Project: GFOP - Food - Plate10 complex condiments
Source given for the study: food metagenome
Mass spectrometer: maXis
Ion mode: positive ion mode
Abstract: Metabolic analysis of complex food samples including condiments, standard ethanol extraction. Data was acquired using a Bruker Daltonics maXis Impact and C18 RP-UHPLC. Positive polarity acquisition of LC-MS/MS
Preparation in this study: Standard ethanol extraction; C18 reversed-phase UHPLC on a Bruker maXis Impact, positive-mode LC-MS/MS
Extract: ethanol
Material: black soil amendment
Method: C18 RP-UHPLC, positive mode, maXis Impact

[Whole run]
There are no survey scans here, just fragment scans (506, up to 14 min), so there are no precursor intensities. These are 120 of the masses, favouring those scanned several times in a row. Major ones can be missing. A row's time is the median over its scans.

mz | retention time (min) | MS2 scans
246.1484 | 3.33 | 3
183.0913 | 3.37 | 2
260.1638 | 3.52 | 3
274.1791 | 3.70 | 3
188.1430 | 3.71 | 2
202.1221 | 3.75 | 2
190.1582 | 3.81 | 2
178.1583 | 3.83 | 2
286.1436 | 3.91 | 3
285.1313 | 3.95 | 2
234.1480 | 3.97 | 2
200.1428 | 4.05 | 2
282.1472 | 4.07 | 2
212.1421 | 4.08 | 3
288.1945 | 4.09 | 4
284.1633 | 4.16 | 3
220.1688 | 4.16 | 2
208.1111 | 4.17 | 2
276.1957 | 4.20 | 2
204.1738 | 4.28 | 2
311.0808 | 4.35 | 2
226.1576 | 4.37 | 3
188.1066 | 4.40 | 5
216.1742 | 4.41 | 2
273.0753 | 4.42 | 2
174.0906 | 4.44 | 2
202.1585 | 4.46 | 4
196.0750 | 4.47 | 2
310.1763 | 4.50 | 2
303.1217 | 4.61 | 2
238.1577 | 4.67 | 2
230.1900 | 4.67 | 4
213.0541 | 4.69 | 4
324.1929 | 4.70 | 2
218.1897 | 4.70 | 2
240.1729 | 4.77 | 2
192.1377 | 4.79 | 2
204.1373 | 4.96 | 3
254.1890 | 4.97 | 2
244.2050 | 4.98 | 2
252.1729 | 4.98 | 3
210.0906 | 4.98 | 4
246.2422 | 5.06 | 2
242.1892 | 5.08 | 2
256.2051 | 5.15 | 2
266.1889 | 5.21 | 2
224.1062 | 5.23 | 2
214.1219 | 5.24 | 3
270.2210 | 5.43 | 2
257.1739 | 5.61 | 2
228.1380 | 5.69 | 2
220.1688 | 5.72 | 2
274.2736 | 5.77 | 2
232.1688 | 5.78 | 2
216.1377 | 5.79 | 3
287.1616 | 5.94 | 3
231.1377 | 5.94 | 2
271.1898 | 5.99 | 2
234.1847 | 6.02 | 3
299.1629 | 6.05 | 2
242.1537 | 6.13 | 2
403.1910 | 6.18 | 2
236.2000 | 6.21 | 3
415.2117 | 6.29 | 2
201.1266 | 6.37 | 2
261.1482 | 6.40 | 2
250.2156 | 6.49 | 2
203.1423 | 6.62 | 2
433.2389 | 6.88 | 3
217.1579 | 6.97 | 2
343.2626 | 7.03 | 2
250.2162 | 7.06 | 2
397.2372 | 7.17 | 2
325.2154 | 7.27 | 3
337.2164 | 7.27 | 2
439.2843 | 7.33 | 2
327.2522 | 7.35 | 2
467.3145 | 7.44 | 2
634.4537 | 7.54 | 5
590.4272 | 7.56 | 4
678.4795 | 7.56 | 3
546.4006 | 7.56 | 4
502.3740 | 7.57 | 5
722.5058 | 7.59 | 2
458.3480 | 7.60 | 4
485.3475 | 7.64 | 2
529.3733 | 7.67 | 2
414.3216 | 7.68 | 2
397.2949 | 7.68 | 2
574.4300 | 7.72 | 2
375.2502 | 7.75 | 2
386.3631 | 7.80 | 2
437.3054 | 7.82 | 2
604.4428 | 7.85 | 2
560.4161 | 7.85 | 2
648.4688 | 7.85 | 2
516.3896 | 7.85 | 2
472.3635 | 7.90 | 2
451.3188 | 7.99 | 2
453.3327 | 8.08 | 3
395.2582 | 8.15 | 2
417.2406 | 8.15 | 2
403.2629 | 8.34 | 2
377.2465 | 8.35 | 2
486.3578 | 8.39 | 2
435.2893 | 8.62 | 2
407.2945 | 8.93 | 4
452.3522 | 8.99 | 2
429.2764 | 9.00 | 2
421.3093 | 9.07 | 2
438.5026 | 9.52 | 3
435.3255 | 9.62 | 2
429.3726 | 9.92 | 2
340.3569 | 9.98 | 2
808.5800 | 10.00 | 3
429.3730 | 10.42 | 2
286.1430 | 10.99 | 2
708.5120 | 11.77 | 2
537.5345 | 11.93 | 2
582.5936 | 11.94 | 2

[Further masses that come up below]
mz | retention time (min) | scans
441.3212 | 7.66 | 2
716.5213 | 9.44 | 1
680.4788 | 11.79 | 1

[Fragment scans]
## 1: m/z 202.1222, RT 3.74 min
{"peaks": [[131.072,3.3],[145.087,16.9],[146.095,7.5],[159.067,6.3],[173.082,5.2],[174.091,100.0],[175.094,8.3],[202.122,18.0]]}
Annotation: [M+H]+ of C13H15NO; best candidate, uncertain: 6-ethoxy-2,4-dimethylquinoline, CCOc1ccc2nc(C)cc(C)c2c1. Confidence 0.53. Class: Quinolines and derivatives.
Fragment ions: m/z 145.087 C10H11N+•; m/z 174.091 C11H12NO+ (C2H4 lost); m/z 202.122 C13H16NO+ (precursor)
Possible structures for C13H15NO [M+H]+ (probability): 6-ethoxy-2,4-dimethylquinoline, CCOc1ccc2nc(C)cc(C)c2c1 0.53; not listed 0.47

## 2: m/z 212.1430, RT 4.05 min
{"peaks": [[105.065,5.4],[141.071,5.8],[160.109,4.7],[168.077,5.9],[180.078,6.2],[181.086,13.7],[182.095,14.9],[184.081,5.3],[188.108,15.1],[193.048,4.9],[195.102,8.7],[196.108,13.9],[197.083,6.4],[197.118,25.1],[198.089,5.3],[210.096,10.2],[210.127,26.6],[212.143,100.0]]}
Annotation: C15H18N+; most likely C15H17N as [M+H]+. No structure assigned.

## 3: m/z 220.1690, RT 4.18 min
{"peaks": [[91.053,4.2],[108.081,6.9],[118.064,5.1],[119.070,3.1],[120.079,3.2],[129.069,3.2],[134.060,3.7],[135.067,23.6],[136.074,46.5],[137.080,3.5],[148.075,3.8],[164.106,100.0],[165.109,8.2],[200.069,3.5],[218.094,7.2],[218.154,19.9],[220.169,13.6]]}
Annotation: [M+H]+ of C14H21NO; best candidate, uncertain: 6-Ethoxy-2,3,4-trimethyl-1,2,3,4-tetrahydroquinoline, CCOc1ccc2c(c1)C(C)CC(C)(C)N2. Confidence 0.55. Class: Quinolines and derivatives.
Fragment ions: m/z 91.053 C7H7+; m/z 108.081 C7H10N+; m/z 118.064 C8H8N+; m/z 135.067 C8H9NO+•; m/z 164.106 C10H14NO+ (C4H8 lost); m/z 220.169 C14H22NO+ (precursor)
Possible structures for C14H21NO [M+H]+ (probability): 6-Ethoxy-2,3,4-trimethyl-1,2,3,4-tetrahydroquinoline, CCOc1ccc2c(c1)C(C)CC(C)(C)N2 0.55; 8-ethoxy-2,2,4-trimethyl-3,4-dihydro-1H-quinoline, CCOc1cccc2c1NC(C)(C)CC2C 0.22; 7-ethoxy-2,2,4-trimethyl-3,4-dihydro-1H-quinoline, CCOc1ccc2c(c1)NC(C)(C)CC2C 0.05; 7-ethoxy-1,1,3-trimethyl-2,3-dihydroinden-4-amine, CCOc1ccc(N)c2c1C(C)(C)CC2C 0.04; not listed 0.14

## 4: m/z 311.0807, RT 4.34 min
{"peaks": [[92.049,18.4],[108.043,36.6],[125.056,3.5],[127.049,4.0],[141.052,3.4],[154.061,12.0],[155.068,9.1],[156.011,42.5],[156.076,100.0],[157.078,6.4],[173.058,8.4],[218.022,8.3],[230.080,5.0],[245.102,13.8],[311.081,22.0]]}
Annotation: [M+H]+ of C12H14N4O4S, probably Sulfadimethoxine, COc1cc(NS(=O)(=O)c2ccc(N)cc2)nc(OC)n1. Confidence 0.79. Class: Benzene and substituted derivatives.
Fragment ions: m/z 92.049 C6H6N+ (*c1ccc(N)cc1); m/z 127.049 C5H7N2O2+; m/z 154.061 C6H8N3O2+ (*Nc1cc(OC)nc(OC)n1); m/z 156.011 C6H6NO2S+ (*S(=O)(=O)c1ccc(N)cc1); m/z 156.076 C6H10N3O2+ (*Nc1cc(OC)nc(OC)n1); m/z 218.022 C6H8N3O4S+ (*S(=O)(=O)Nc1cc(OC)nc(OC)n1); m/z 245.102 C12H13N4O2+ (H2O2S lost); m/z 311.081 C12H15N4O4S+ (precursor)
Possible structures for C12H14N4O4S [M+H]+ (probability): Sulfadimethoxine, COc1cc(NS(=O)(=O)c2ccc(N)cc2)nc(OC)n1 0.79; sulphamoprine, COc1cc(OC)nc(NS(=O)(=O)c2ccc(N)cc2)n1 0.09; Sulfadoxine, COc1ncnc(NS(=O)(=O)c2ccc(N)cc2)c1OC 0.05; not listed 0.07

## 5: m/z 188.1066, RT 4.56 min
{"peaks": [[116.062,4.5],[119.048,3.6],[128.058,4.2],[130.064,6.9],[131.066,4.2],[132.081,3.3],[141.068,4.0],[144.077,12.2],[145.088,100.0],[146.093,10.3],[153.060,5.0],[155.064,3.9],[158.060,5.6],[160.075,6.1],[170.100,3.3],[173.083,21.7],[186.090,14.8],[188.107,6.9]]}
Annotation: C12H14NO+; most likely C12H13NO as [M+H]+. No structure assigned. This scan alone may not settle the call. Confidence 0.79.
Fragment ions: m/z 145.088 C10H11N+•; m/z 158.060 C10H8NO+ (C2H6 lost); m/z 160.075 C10H10NO+ (C2H4 lost); m/z 173.083 C11H11NO+•; m/z 188.107 C12H14NO+ (precursor)

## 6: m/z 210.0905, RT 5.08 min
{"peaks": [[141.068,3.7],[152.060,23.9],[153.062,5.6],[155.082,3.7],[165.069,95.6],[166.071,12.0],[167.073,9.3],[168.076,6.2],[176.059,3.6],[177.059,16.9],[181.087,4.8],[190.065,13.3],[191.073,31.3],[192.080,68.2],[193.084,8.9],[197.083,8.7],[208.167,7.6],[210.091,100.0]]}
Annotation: C14H12NO+; most likely C14H11NO as [M+H]+. No structure assigned. Confidence 0.99.
Fragment ions: m/z 165.069 C13H9+ (CH3NO lost); m/z 191.073 C14H9N+•; m/z 192.080 C14H10N+ (H2O lost); m/z 210.091 C14H12NO+ (precursor)

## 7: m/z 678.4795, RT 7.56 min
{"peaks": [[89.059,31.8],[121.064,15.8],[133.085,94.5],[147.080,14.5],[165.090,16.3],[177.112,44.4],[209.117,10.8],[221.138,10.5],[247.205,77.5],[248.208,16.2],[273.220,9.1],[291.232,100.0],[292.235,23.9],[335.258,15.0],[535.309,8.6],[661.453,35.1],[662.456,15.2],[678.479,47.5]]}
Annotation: [M+NH4]+ of C35H64O11; a weak lead is CCCCCCCCCc1ccc(OCCOCCOCCOCCOCCOCCOCCOCCOCCOCCO)cc1 or something close to it. Confidence 0.51.
Fragment ions: m/z 89.059 C4H9O2+; m/z 121.064 C8H9O+; m/z 133.085 C6H13O3+; m/z 147.080 C10H11O+; m/z 165.090 C10H13O2+; m/z 177.112 C8H17O4+; m/z 209.117 C12H17O3+; m/z 221.138 C10H21O5+; m/z 247.205 C17H27O+; m/z 273.220 C19H29O+; m/z 291.232 C19H31O2+; m/z 335.258 C21H35O3+; m/z 535.309 C26H47O11+; m/z 661.453 C35H65O11+ (NH3 lost); m/z 678.479 C35H68NO11+ (precursor)
Possible structures for C35H64O11 [M+NH4]+ (probability): CCCCCCCCCc1ccc(OCCOCCOCCOCCOCCOCCOCCOCCOCCOCCO)cc1 0.27; CCCCCCC(C)(C)c1ccc(OCCOCCOCCOCCOCCOCCOCCOCCOCCOCCO)cc1 0.16; CC(C)CC(C)CC(C)c1ccc(OCCOCCOCCOCCOCCOCCOCCOCCOCCOCCO)cc1 0.04; not listed 0.53

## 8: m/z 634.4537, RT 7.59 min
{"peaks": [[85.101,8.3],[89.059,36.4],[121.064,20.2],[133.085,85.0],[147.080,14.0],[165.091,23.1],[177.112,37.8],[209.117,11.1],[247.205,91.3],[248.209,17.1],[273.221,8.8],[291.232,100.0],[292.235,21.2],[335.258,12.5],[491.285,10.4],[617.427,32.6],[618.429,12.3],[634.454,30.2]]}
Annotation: C33H60O10, [M+NH4]+: Nonoxynol-9 or an isomer (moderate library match). CCCCCCCCCc1ccc(OCCOCCOCCOCCOCCOCCOCCOCCOCCO)cc1. (Phenol ethers).
Fragment ions: m/z 85.101 C6H13+; m/z 89.059 C4H9O2+; m/z 121.064 C8H9O+; m/z 133.085 C6H13O3+; m/z 147.080 C10H11O+; m/z 165.091 C10H13O2+; m/z 177.112 C8H17O4+; m/z 209.117 C12H17O3+; m/z 247.205 C17H27O+; m/z 273.221 C19H29O+; m/z 291.232 C19H31O2+; m/z 335.258 C21H35O3+; m/z 491.285 C24H43O10+; m/z 617.427 C33H61O10+ (NH3 lost); m/z 634.454 C33H64NO10+ (precursor)

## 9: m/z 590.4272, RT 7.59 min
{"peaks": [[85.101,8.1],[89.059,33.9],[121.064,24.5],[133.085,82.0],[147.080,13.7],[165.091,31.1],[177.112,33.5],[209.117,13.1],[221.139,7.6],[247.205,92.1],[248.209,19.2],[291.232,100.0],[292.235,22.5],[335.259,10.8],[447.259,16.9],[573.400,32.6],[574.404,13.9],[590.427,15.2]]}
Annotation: [M+NH4]+ of C31H56O9; a weak lead is CCCCCCCCCc1ccc(OCCOCCOCCOCCOCCOCCOCCOCCO)cc1 or something close to it. Confidence 0.52. Class: Benzene and substituted derivatives.
Fragment ions: m/z 85.101 C6H13+; m/z 121.064 C8H9O+; m/z 147.080 C10H11O+; m/z 165.091 C10H13O2+; m/z 209.117 C12H17O3+; m/z 247.205 C17H27O+; m/z 291.232 C19H31O2+; m/z 447.259 C22H39O9+; m/z 573.400 C31H57O9+ (NH3 lost); m/z 590.427 C31H60NO9+ (precursor)
Possible structures for C31H56O9 [M+NH4]+ (probability): CCCCCCC(C)(C)c1ccc(OCCOCCOCCOCCOCCOCCOCCOCCO)cc1 0.19; CCCCCCCCCc1ccc(OCCOCCOCCOCCOCCOCCOCCOCCO)cc1 0.19; not listed 0.62

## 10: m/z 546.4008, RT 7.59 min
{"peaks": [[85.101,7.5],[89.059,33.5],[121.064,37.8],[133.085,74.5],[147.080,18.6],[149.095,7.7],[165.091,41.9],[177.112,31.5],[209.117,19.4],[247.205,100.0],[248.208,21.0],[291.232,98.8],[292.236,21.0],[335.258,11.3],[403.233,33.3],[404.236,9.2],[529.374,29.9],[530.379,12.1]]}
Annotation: [M+NH4]+ of C29H52O8; a weak lead is CCCCCCCCCc1ccc(OCCOCCOCCOCCOCCOCCOCCO)cc1 or something close to it. Confidence 0.52. Class: Benzene and substituted derivatives.
Fragment ions: m/z 85.101 C6H13+; m/z 121.064 C8H9O+; m/z 147.080 C10H11O+; m/z 149.095 C10H13O+; m/z 165.091 C10H13O2+; m/z 209.117 C12H17O3+; m/z 247.205 C17H27O+; m/z 291.232 C19H31O2+; m/z 403.233 C20H35O8+; m/z 529.374 C29H53O8+ (NH3 lost)
Possible structures for C29H52O8 [M+NH4]+ (probability): CCCCCCCCCc1ccc(OCCOCCOCCOCCOCCOCCOCCO)cc1 0.22; CCCCCCC(C)(C)c1ccc(OCCOCCOCCOCCOCCOCCOCCO)cc1 0.18; not listed 0.60

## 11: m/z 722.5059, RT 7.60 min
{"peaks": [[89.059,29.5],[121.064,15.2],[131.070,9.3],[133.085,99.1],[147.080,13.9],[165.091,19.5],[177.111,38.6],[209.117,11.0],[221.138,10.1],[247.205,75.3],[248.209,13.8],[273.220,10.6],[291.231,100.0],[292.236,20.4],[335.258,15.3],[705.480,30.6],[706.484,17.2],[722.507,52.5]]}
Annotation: [M+NH4]+ of C37H68O12; a weak lead is CCCCCCCCCc1ccc(OCCOCCOCCOCCOCCOCCOCCOCCOCCOCCOCCO)cc1 or something close to it. Confidence 0.52. Class: Phenol ethers.
Fragment ions: m/z 89.059 C4H9O2+; m/z 121.064 C8H9O+; m/z 131.070 C6H11O3+; m/z 133.085 C6H13O3+; m/z 147.080 C10H11O+; m/z 165.091 C10H13O2+; m/z 177.111 C8H17O4+; m/z 209.117 C12H17O3+; m/z 221.138 C10H21O5+; m/z 247.205 C17H27O+; m/z 273.220 C19H29O+; m/z 291.231 C19H31O2+; m/z 335.258 C21H35O3+; m/z 705.480 C37H69O12+ (NH3 lost); m/z 722.507 C37H72NO12+ (precursor)
Possible structures for C37H68O12 [M+NH4]+ (probability): CCCCCCCCCc1ccc(OCCOCCOCCOCCOCCOCCOCCOCCOCCOCCOCCO)cc1 0.39; CCCCCCC(C)(C)c1ccc(OCCOCCOCCOCCOCCOCCOCCOCCOCCOCCOCCO)cc1 0.05; CCC(C)CCC(CC)c1ccc(OCCOCCOCCOCCOCCOCCOCCOCCOCCOCCOCCO)cc1 0.05; CCCCCC(C)(CC)c1ccc(OCCOCCOCCOCCOCCOCCOCCOCCOCCOCCOCCO)cc1 0.04; not listed 0.47

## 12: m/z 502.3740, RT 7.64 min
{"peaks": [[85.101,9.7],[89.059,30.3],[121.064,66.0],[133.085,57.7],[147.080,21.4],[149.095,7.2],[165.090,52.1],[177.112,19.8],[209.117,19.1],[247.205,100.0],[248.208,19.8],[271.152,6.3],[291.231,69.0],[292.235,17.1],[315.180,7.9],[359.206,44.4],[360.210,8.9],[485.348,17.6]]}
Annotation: [M+NH4]+ of C27H48O7; a weak lead is CCCCCCCCCc1ccc(OCCOCCOCCOCCOCCOCCO)cc1 or something close to it. Confidence 0.51. Class: Benzene and substituted derivatives.
Fragment ions: m/z 85.101 C6H13+; m/z 121.064 C8H9O+; m/z 147.080 C10H11O+; m/z 149.095 C10H13O+; m/z 165.090 C10H13O2+; m/z 209.117 C12H17O3+; m/z 247.205 C17H27O+; m/z 271.152 C14H23O5+; m/z 315.180 C16H27O6+; m/z 359.206 C18H31O7+; m/z 485.348 C27H49O7+ (NH3 lost)
Possible structures for C27H48O7 [M+NH4]+ (probability): CCCCCCCCCc1ccc(OCCOCCOCCOCCOCCOCCO)cc1 0.37; CCCCCCC(C)(C)c1ccc(OCCOCCOCCOCCOCCOCCO)cc1 0.29; CCC(C)CCC(CC)c1ccc(OCCOCCOCCOCCOCCOCCO)cc1 0.04; not listed 0.30

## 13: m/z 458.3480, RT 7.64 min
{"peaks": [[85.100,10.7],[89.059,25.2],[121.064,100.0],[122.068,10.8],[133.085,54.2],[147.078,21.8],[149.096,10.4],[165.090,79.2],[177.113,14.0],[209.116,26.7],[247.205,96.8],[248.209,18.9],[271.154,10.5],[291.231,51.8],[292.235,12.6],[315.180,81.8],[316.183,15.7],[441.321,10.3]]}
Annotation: C25H48NO6+; most likely C25H44O6 as [M+NH4]+. No structure assigned. Confidence 0.97. Class: Benzene and substituted derivatives.
Fragment ions: m/z 85.100 C6H13+; m/z 121.064 C8H9O+; m/z 149.096 C10H13O+; m/z 165.090 C10H13O2+; m/z 209.116 C12H17O3+; m/z 247.205 C17H27O+; m/z 271.154 C14H23O5+; m/z 315.180 C16H27O6+; m/z 441.321 C25H45O6+ (NH3 lost)
Possible structures for C25H44O6 [M+NH4]+ (probability): CCCCCCC(C)(C)c1ccc(OCCOCCOCCOCCOCCO)cc1 0.43; CCCCCCCCCc1ccc(OCCOCCOCCOCCOCCO)cc1 0.11; CCCCCC(C)(CC)c1ccc(OCCOCCOCCOCCOCCO)cc1 0.04; CCC(C)CCC(CC)c1ccc(OCCOCCOCCOCCOCCO)cc1 0.04; not listed 0.38

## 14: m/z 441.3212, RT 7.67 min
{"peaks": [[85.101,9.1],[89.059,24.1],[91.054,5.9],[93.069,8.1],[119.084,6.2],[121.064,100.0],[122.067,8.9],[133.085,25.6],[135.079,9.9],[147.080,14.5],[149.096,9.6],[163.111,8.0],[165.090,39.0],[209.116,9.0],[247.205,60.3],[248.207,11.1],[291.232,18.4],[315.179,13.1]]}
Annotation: Appears at about the same time as scan 13, and together they fit one molecule, C25H44O6, as [M+NH4]+ there and [M+H]+ here. [M+H]+ of C25H44O6; a weak lead is CCCCCCCCCc1ccc(OCCOCCOCCOCCOCCO)cc1 or something close to it. Confidence 0.52. Class: Phenol ethers.
Fragment ions: m/z 85.101 C6H13+; m/z 91.054 C7H7+; m/z 121.064 C8H9O+; m/z 135.079 C9H11O+; m/z 147.080 C10H11O+; m/z 149.096 C10H13O+; m/z 163.111 C11H15O+; m/z 247.205 C17H27O+; m/z 291.232 C19H31O2+; m/z 315.179 C16H27O6+
Possible structures for C25H44O6 [M+H]+ (probability): CCCCCCCCCc1ccc(OCCOCCOCCOCCOCCO)cc1 0.21; CCCCCCC(C)(C)c1ccc(OCCOCCOCCOCCOCCO)cc1 0.09; CCC(C)CCC(CC)c1ccc(OCCOCCOCCOCCOCCO)cc1 0.04; not listed 0.66

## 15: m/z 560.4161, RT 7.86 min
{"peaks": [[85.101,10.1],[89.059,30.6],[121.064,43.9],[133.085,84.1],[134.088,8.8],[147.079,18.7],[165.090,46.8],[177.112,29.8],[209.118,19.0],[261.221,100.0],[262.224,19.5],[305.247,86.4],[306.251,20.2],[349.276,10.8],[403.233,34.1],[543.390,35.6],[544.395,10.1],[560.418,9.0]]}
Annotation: C30H58NO8+; most likely C30H54O8 as [M+NH4]+. No structure assigned. Confidence 0.94.
Fragment ions: m/z 85.101 C6H13+; m/z 121.064 C8H9O+; m/z 147.079 C10H11O+; m/z 165.090 C10H13O2+; m/z 209.118 C12H17O3+; m/z 261.221 C18H29O+; m/z 305.247 C20H33O2+; m/z 403.233 C20H35O8+; m/z 543.390 C30H55O8+ (NH3 lost); m/z 560.418 C30H58NO8+ (precursor)
Possible structures for C30H54O8 [M+NH4]+ (probability): CCCCCCCCCCc1ccc(OCCOCCOCCOCCOCCOCCOCCO)cc1 (in silico) 0.12; not listed 0.88

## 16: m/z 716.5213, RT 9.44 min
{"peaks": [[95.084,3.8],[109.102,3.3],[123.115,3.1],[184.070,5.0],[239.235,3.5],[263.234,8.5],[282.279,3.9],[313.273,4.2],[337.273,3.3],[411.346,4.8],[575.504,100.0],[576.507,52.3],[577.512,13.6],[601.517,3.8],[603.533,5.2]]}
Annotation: phosphatidylethanolamine; PE 34:2; C39H74NO8P; [M+H]+.
Fragment ions: m/z 313.273 C19H37O3+; m/z 411.346 C25H47O4+; m/z 575.504 C37H67O4+; m/z 576.507 C37H68O4+•

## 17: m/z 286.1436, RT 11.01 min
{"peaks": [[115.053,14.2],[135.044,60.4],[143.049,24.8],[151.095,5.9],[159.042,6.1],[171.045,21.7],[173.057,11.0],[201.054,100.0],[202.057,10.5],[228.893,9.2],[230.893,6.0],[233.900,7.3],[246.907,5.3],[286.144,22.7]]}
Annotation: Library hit: Piperine; C17H19NO3; [M+H]+; O=C(C=CC=Cc1ccc2c(c1)OCO2)N1CCCCC1. Compound class: Alkaloids and derivatives.
Fragment ions: m/z 115.053 C9H7+; m/z 135.044 C8H7O2+; m/z 143.049 C10H7O+; m/z 201.054 C12H9O3+ (*C(=O)C=CC=Cc1ccc2c(c1)OCO2); m/z 286.144 C17H20NO3+ (precursor)

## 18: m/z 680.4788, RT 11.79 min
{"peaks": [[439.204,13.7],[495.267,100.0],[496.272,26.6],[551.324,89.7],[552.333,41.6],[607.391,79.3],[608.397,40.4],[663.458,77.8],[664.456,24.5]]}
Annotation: [M+NH4]+ of C42H63O4P, probably Tris(2,4-di-tert-butylphenyl)phosphate, CC(C)(C)c1ccc(OP(=O)(Oc2ccc(C(C)(C)C)cc2C(C)(C)C)Oc2ccc(C(C)(C)C)cc2C(C)(C)C)c(C(C)(C)C)c1. Confidence 0.80. Class: Organic phosphoric acids and derivatives.
Fragment ions: m/z 439.204 C26H32O4P+; m/z 495.267 C30H40O4P+; m/z 552.333 C34H49O4P+•; m/z 607.391 C38H56O4P+ (C4H11N lost); m/z 608.397 C38H57O4P+•
Possible structures for C42H63O4P [M+NH4]+ (probability): Tris(2,4-di-tert-butylphenyl)phosphate, CC(C)(C)c1ccc(OP(=O)(Oc2ccc(C(C)(C)C)cc2C(C)(C)C)Oc2ccc(C(C)(C)C)cc2C(C)(C)C)c(C(C)(C)C)c1 0.80; not listed 0.20

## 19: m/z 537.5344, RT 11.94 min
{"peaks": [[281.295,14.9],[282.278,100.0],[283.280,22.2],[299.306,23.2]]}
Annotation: [M+H]+ of C34H68N2O2; a weak lead is N-[2-(hexadecanoylamino)ethyl]hexadecanamide, CCCCCCCCCCCCCCCC(=O)NCCNC(=O)CCCCCCCCCCCCCCC or something close to it. Confidence 0.68. Class: Fatty Acyls.
Fragment ions: m/z 281.295 C18H37N2+; m/z 282.278 C18H36NO+; m/z 299.306 C18H39N2O+

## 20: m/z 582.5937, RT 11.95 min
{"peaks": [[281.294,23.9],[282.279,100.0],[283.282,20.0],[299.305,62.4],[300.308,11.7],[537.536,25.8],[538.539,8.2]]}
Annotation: Likely N-[2-(hexadecanoylamino)ethyl]octadecanamide, CCCCCCCCCCCCCCCCCC(=O)NCCNC(=O)CCCCCCCCCCCCCCC or a close isomer (C36H72N2O2, [M+NH4]+). Confidence 0.71.
Fragment ions: m/z 281.294 C18H37N2+; m/z 282.279 C18H36NO+; m/z 299.305 C18H39N2O+; m/z 537.536 C34H69N2O2+ (C2H7N lost)

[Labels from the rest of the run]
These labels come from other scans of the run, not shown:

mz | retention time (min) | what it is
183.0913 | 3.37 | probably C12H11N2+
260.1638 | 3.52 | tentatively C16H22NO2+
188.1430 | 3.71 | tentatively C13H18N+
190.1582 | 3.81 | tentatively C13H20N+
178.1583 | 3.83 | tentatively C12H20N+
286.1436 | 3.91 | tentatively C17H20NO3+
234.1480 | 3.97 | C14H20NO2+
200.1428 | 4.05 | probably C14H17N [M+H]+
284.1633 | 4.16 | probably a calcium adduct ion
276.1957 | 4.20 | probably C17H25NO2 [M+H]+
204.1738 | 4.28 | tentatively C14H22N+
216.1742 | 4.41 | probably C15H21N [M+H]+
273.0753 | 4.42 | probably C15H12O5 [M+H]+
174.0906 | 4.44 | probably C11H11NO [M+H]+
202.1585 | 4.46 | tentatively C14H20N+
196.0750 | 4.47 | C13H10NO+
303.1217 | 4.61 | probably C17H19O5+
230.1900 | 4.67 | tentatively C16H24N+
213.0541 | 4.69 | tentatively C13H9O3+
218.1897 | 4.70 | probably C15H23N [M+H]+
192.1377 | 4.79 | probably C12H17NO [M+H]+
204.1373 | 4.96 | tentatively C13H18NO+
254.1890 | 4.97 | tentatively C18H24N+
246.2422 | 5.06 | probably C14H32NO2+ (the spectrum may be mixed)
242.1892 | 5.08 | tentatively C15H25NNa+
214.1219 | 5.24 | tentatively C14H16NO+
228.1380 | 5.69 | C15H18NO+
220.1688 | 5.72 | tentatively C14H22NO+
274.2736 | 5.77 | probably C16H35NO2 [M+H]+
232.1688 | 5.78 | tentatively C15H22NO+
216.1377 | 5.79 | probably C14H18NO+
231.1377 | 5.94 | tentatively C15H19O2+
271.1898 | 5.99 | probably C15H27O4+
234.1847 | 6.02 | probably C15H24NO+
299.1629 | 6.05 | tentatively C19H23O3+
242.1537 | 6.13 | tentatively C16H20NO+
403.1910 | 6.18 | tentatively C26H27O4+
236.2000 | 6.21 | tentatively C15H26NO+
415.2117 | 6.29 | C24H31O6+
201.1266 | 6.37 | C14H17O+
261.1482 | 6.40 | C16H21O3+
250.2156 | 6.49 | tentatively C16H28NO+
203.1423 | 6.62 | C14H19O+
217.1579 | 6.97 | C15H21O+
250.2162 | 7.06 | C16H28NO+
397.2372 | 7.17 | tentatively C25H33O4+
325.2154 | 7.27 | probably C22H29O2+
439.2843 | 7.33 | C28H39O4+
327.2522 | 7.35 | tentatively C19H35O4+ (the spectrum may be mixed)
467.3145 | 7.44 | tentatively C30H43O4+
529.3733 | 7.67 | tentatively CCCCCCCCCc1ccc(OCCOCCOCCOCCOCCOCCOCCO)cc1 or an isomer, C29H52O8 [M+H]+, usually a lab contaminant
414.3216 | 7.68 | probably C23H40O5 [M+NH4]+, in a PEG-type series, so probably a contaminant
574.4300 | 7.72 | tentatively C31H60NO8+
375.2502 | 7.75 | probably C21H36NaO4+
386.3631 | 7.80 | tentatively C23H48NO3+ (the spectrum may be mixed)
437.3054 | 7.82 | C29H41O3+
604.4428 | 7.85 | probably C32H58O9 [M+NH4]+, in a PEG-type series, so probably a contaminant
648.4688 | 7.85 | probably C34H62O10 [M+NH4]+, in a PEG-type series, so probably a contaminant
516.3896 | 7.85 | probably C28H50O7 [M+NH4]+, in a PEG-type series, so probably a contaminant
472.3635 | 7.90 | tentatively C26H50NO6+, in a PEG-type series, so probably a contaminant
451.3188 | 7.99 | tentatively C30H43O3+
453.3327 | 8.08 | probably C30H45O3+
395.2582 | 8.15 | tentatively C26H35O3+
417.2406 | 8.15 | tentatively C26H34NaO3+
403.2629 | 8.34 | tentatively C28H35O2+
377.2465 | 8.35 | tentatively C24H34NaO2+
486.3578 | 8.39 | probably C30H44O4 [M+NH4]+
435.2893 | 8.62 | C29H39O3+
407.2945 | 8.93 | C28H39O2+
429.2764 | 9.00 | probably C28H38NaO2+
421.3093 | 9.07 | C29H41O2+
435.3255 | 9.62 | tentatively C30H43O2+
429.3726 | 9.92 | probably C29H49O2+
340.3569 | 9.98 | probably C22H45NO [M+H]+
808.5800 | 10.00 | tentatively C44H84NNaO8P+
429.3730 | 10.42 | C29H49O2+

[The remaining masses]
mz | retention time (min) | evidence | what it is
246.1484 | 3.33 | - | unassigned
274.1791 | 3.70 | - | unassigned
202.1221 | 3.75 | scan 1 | tentatively 6-ethoxy-2,4-dimethylquinoline, C13H15NO [M+H]+
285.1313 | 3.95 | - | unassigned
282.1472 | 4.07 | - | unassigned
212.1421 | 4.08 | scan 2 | probably C15H17N [M+H]+
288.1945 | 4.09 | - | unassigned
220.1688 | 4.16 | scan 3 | tentatively 6-Ethoxy-2,3,4-trimethyl-1,2,3,4-tetrahydroquinoline, C14H21NO [M+H]+, usually a lab contaminant
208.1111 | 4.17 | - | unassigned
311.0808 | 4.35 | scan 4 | likely Sulfadimethoxine, C12H14N4O4S [M+H]+, often an added standard
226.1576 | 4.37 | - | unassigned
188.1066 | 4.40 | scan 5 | probably C12H13NO [M+H]+
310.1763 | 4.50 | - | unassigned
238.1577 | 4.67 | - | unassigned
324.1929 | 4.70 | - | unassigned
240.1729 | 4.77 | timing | probably [M+Na]+ of the molecule that gives 218.1897 (C15H23N)
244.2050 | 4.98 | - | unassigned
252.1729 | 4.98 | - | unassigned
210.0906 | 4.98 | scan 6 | probably C14H11NO [M+H]+
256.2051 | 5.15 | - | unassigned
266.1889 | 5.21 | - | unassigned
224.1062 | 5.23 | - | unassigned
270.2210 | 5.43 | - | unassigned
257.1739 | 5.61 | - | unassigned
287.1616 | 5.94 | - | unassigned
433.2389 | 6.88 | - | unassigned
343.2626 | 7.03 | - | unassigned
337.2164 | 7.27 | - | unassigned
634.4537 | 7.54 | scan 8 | tentatively Nonoxynol-9 or an isomer, C33H60O10 [M+NH4]+, usually a lab contaminant
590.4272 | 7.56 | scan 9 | tentatively CCCCCCCCCc1ccc(OCCOCCOCCOCCOCCOCCOCCOCCO)cc1 or an isomer, C31H56O9 [M+NH4]+, usually a lab contaminant
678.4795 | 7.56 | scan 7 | tentatively CCCCCCCCCc1ccc(OCCOCCOCCOCCOCCOCCOCCOCCOCCOCCO)cc1 or an isomer, C35H64O11 [M+NH4]+, usually a lab contaminant
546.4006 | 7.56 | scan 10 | tentatively CCCCCCCCCc1ccc(OCCOCCOCCOCCOCCOCCOCCO)cc1 or an isomer, C29H52O8 [M+NH4]+, usually a lab contaminant
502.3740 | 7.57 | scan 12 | tentatively CCCCCCCCCc1ccc(OCCOCCOCCOCCOCCOCCO)cc1 or an isomer, C27H48O7 [M+NH4]+, usually a lab contaminant
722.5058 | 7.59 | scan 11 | tentatively CCCCCCCCCc1ccc(OCCOCCOCCOCCOCCOCCOCCOCCOCCOCCOCCO)cc1 or an isomer, C37H68O12 [M+NH4]+, usually a lab contaminant
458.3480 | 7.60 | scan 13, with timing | probably [M+NH4]+ of the molecule that gives 441.3212 (tentatively CCCCCCCCCc1ccc(OCCOCCOCCOCCOCCO)cc1 or an isomer), usually a lab contaminant
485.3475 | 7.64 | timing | probably [M+H]+ of the molecule that gives 502.3740 (tentatively CCCCCCCCCc1ccc(OCCOCCOCCOCCOCCOCCO)cc1 or an isomer), usually a lab contaminant
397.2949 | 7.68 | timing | probably [M+H]+ of the molecule that gives 414.3216 (C23H40O5), in a PEG-type series, so probably a contaminant
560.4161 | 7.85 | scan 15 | probably C30H54O8 [M+NH4]+, in a PEG-type series, so probably a contaminant
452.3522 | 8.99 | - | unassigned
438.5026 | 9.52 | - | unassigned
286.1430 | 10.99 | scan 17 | putatively Piperine, C17H19NO3 [M+H]+
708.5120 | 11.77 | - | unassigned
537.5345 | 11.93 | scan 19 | tentatively N-[2-(hexadecanoylamino)ethyl]hexadecanamide or an isomer, C34H68N2O2 [M+H]+, usually a lab contaminant
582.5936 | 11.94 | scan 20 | likely N-[2-(hexadecanoylamino)ethyl]octadecanamide or an isomer, C36H72N2O2 [M+NH4]+, usually a lab contaminant
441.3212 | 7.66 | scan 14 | tentatively CCCCCCCCCc1ccc(OCCOCCOCCOCCOCCO)cc1 or an isomer, C25H44O6 [M+H]+, usually a lab contaminant
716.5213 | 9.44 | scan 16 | PE 34:2, C39H74NO8P [M+H]+
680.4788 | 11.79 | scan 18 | likely Tris(2,4-di-tert-butylphenyl)phosphate, C42H63O4P [M+NH4]+, usually a lab contaminant

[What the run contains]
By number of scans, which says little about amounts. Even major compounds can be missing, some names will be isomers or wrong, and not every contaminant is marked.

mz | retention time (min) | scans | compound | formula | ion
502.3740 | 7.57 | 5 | tentatively CCCCCCCCCc1ccc(OCCOCCOCCOCCOCCOCCO)cc1 or an isomer, usually a lab contaminant | C27H48O7 | [M+NH4]+
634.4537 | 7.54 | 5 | tentatively Nonoxynol-9 or an isomer, usually a lab contaminant | C33H60O10 | [M+NH4]+
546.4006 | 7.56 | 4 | tentatively CCCCCCCCCc1ccc(OCCOCCOCCOCCOCCOCCOCCO)cc1 or an isomer, usually a lab contaminant | C29H52O8 | [M+NH4]+
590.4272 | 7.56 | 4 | tentatively CCCCCCCCCc1ccc(OCCOCCOCCOCCOCCOCCOCCOCCO)cc1 or an isomer, usually a lab contaminant | C31H56O9 | [M+NH4]+
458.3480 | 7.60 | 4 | tentatively CCCCCCCCCc1ccc(OCCOCCOCCOCCOCCO)cc1 or an isomer, usually a lab contaminant | C25H44O6 | probably [M+NH4]+
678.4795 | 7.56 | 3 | tentatively CCCCCCCCCc1ccc(OCCOCCOCCOCCOCCOCCOCCOCCOCCOCCO)cc1 or an isomer, usually a lab contaminant | C35H64O11 | [M+NH4]+
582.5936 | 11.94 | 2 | likely N-[2-(hexadecanoylamino)ethyl]octadecanamide or an isomer, usually a lab contaminant | C36H72N2O2 | [M+NH4]+
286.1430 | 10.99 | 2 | putatively Piperine | C17H19NO3 | [M+H]+
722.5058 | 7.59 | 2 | tentatively CCCCCCCCCc1ccc(OCCOCCOCCOCCOCCOCCOCCOCCOCCOCCOCCO)cc1 or an isomer, usually a lab contaminant | C37H68O12 | [M+NH4]+
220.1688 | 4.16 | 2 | tentatively 6-Ethoxy-2,3,4-trimethyl-1,2,3,4-tetrahydroquinoline, usually a lab contaminant | C14H21NO | [M+H]+
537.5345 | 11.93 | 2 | tentatively N-[2-(hexadecanoylamino)ethyl]hexadecanamide or an isomer, usually a lab contaminant | C34H68N2O2 | [M+H]+
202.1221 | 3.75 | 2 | tentatively 6-ethoxy-2,4-dimethylquinoline | C13H15NO | [M+H]+
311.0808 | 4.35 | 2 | likely Sulfadimethoxine, often an added standard | C12H14N4O4S | [M+H]+
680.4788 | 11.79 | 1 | likely Tris(2,4-di-tert-butylphenyl)phosphate, usually a lab contaminant | C42H63O4P | [M+NH4]+
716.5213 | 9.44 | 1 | PE 34:2 | C39H74NO8P | [M+H]+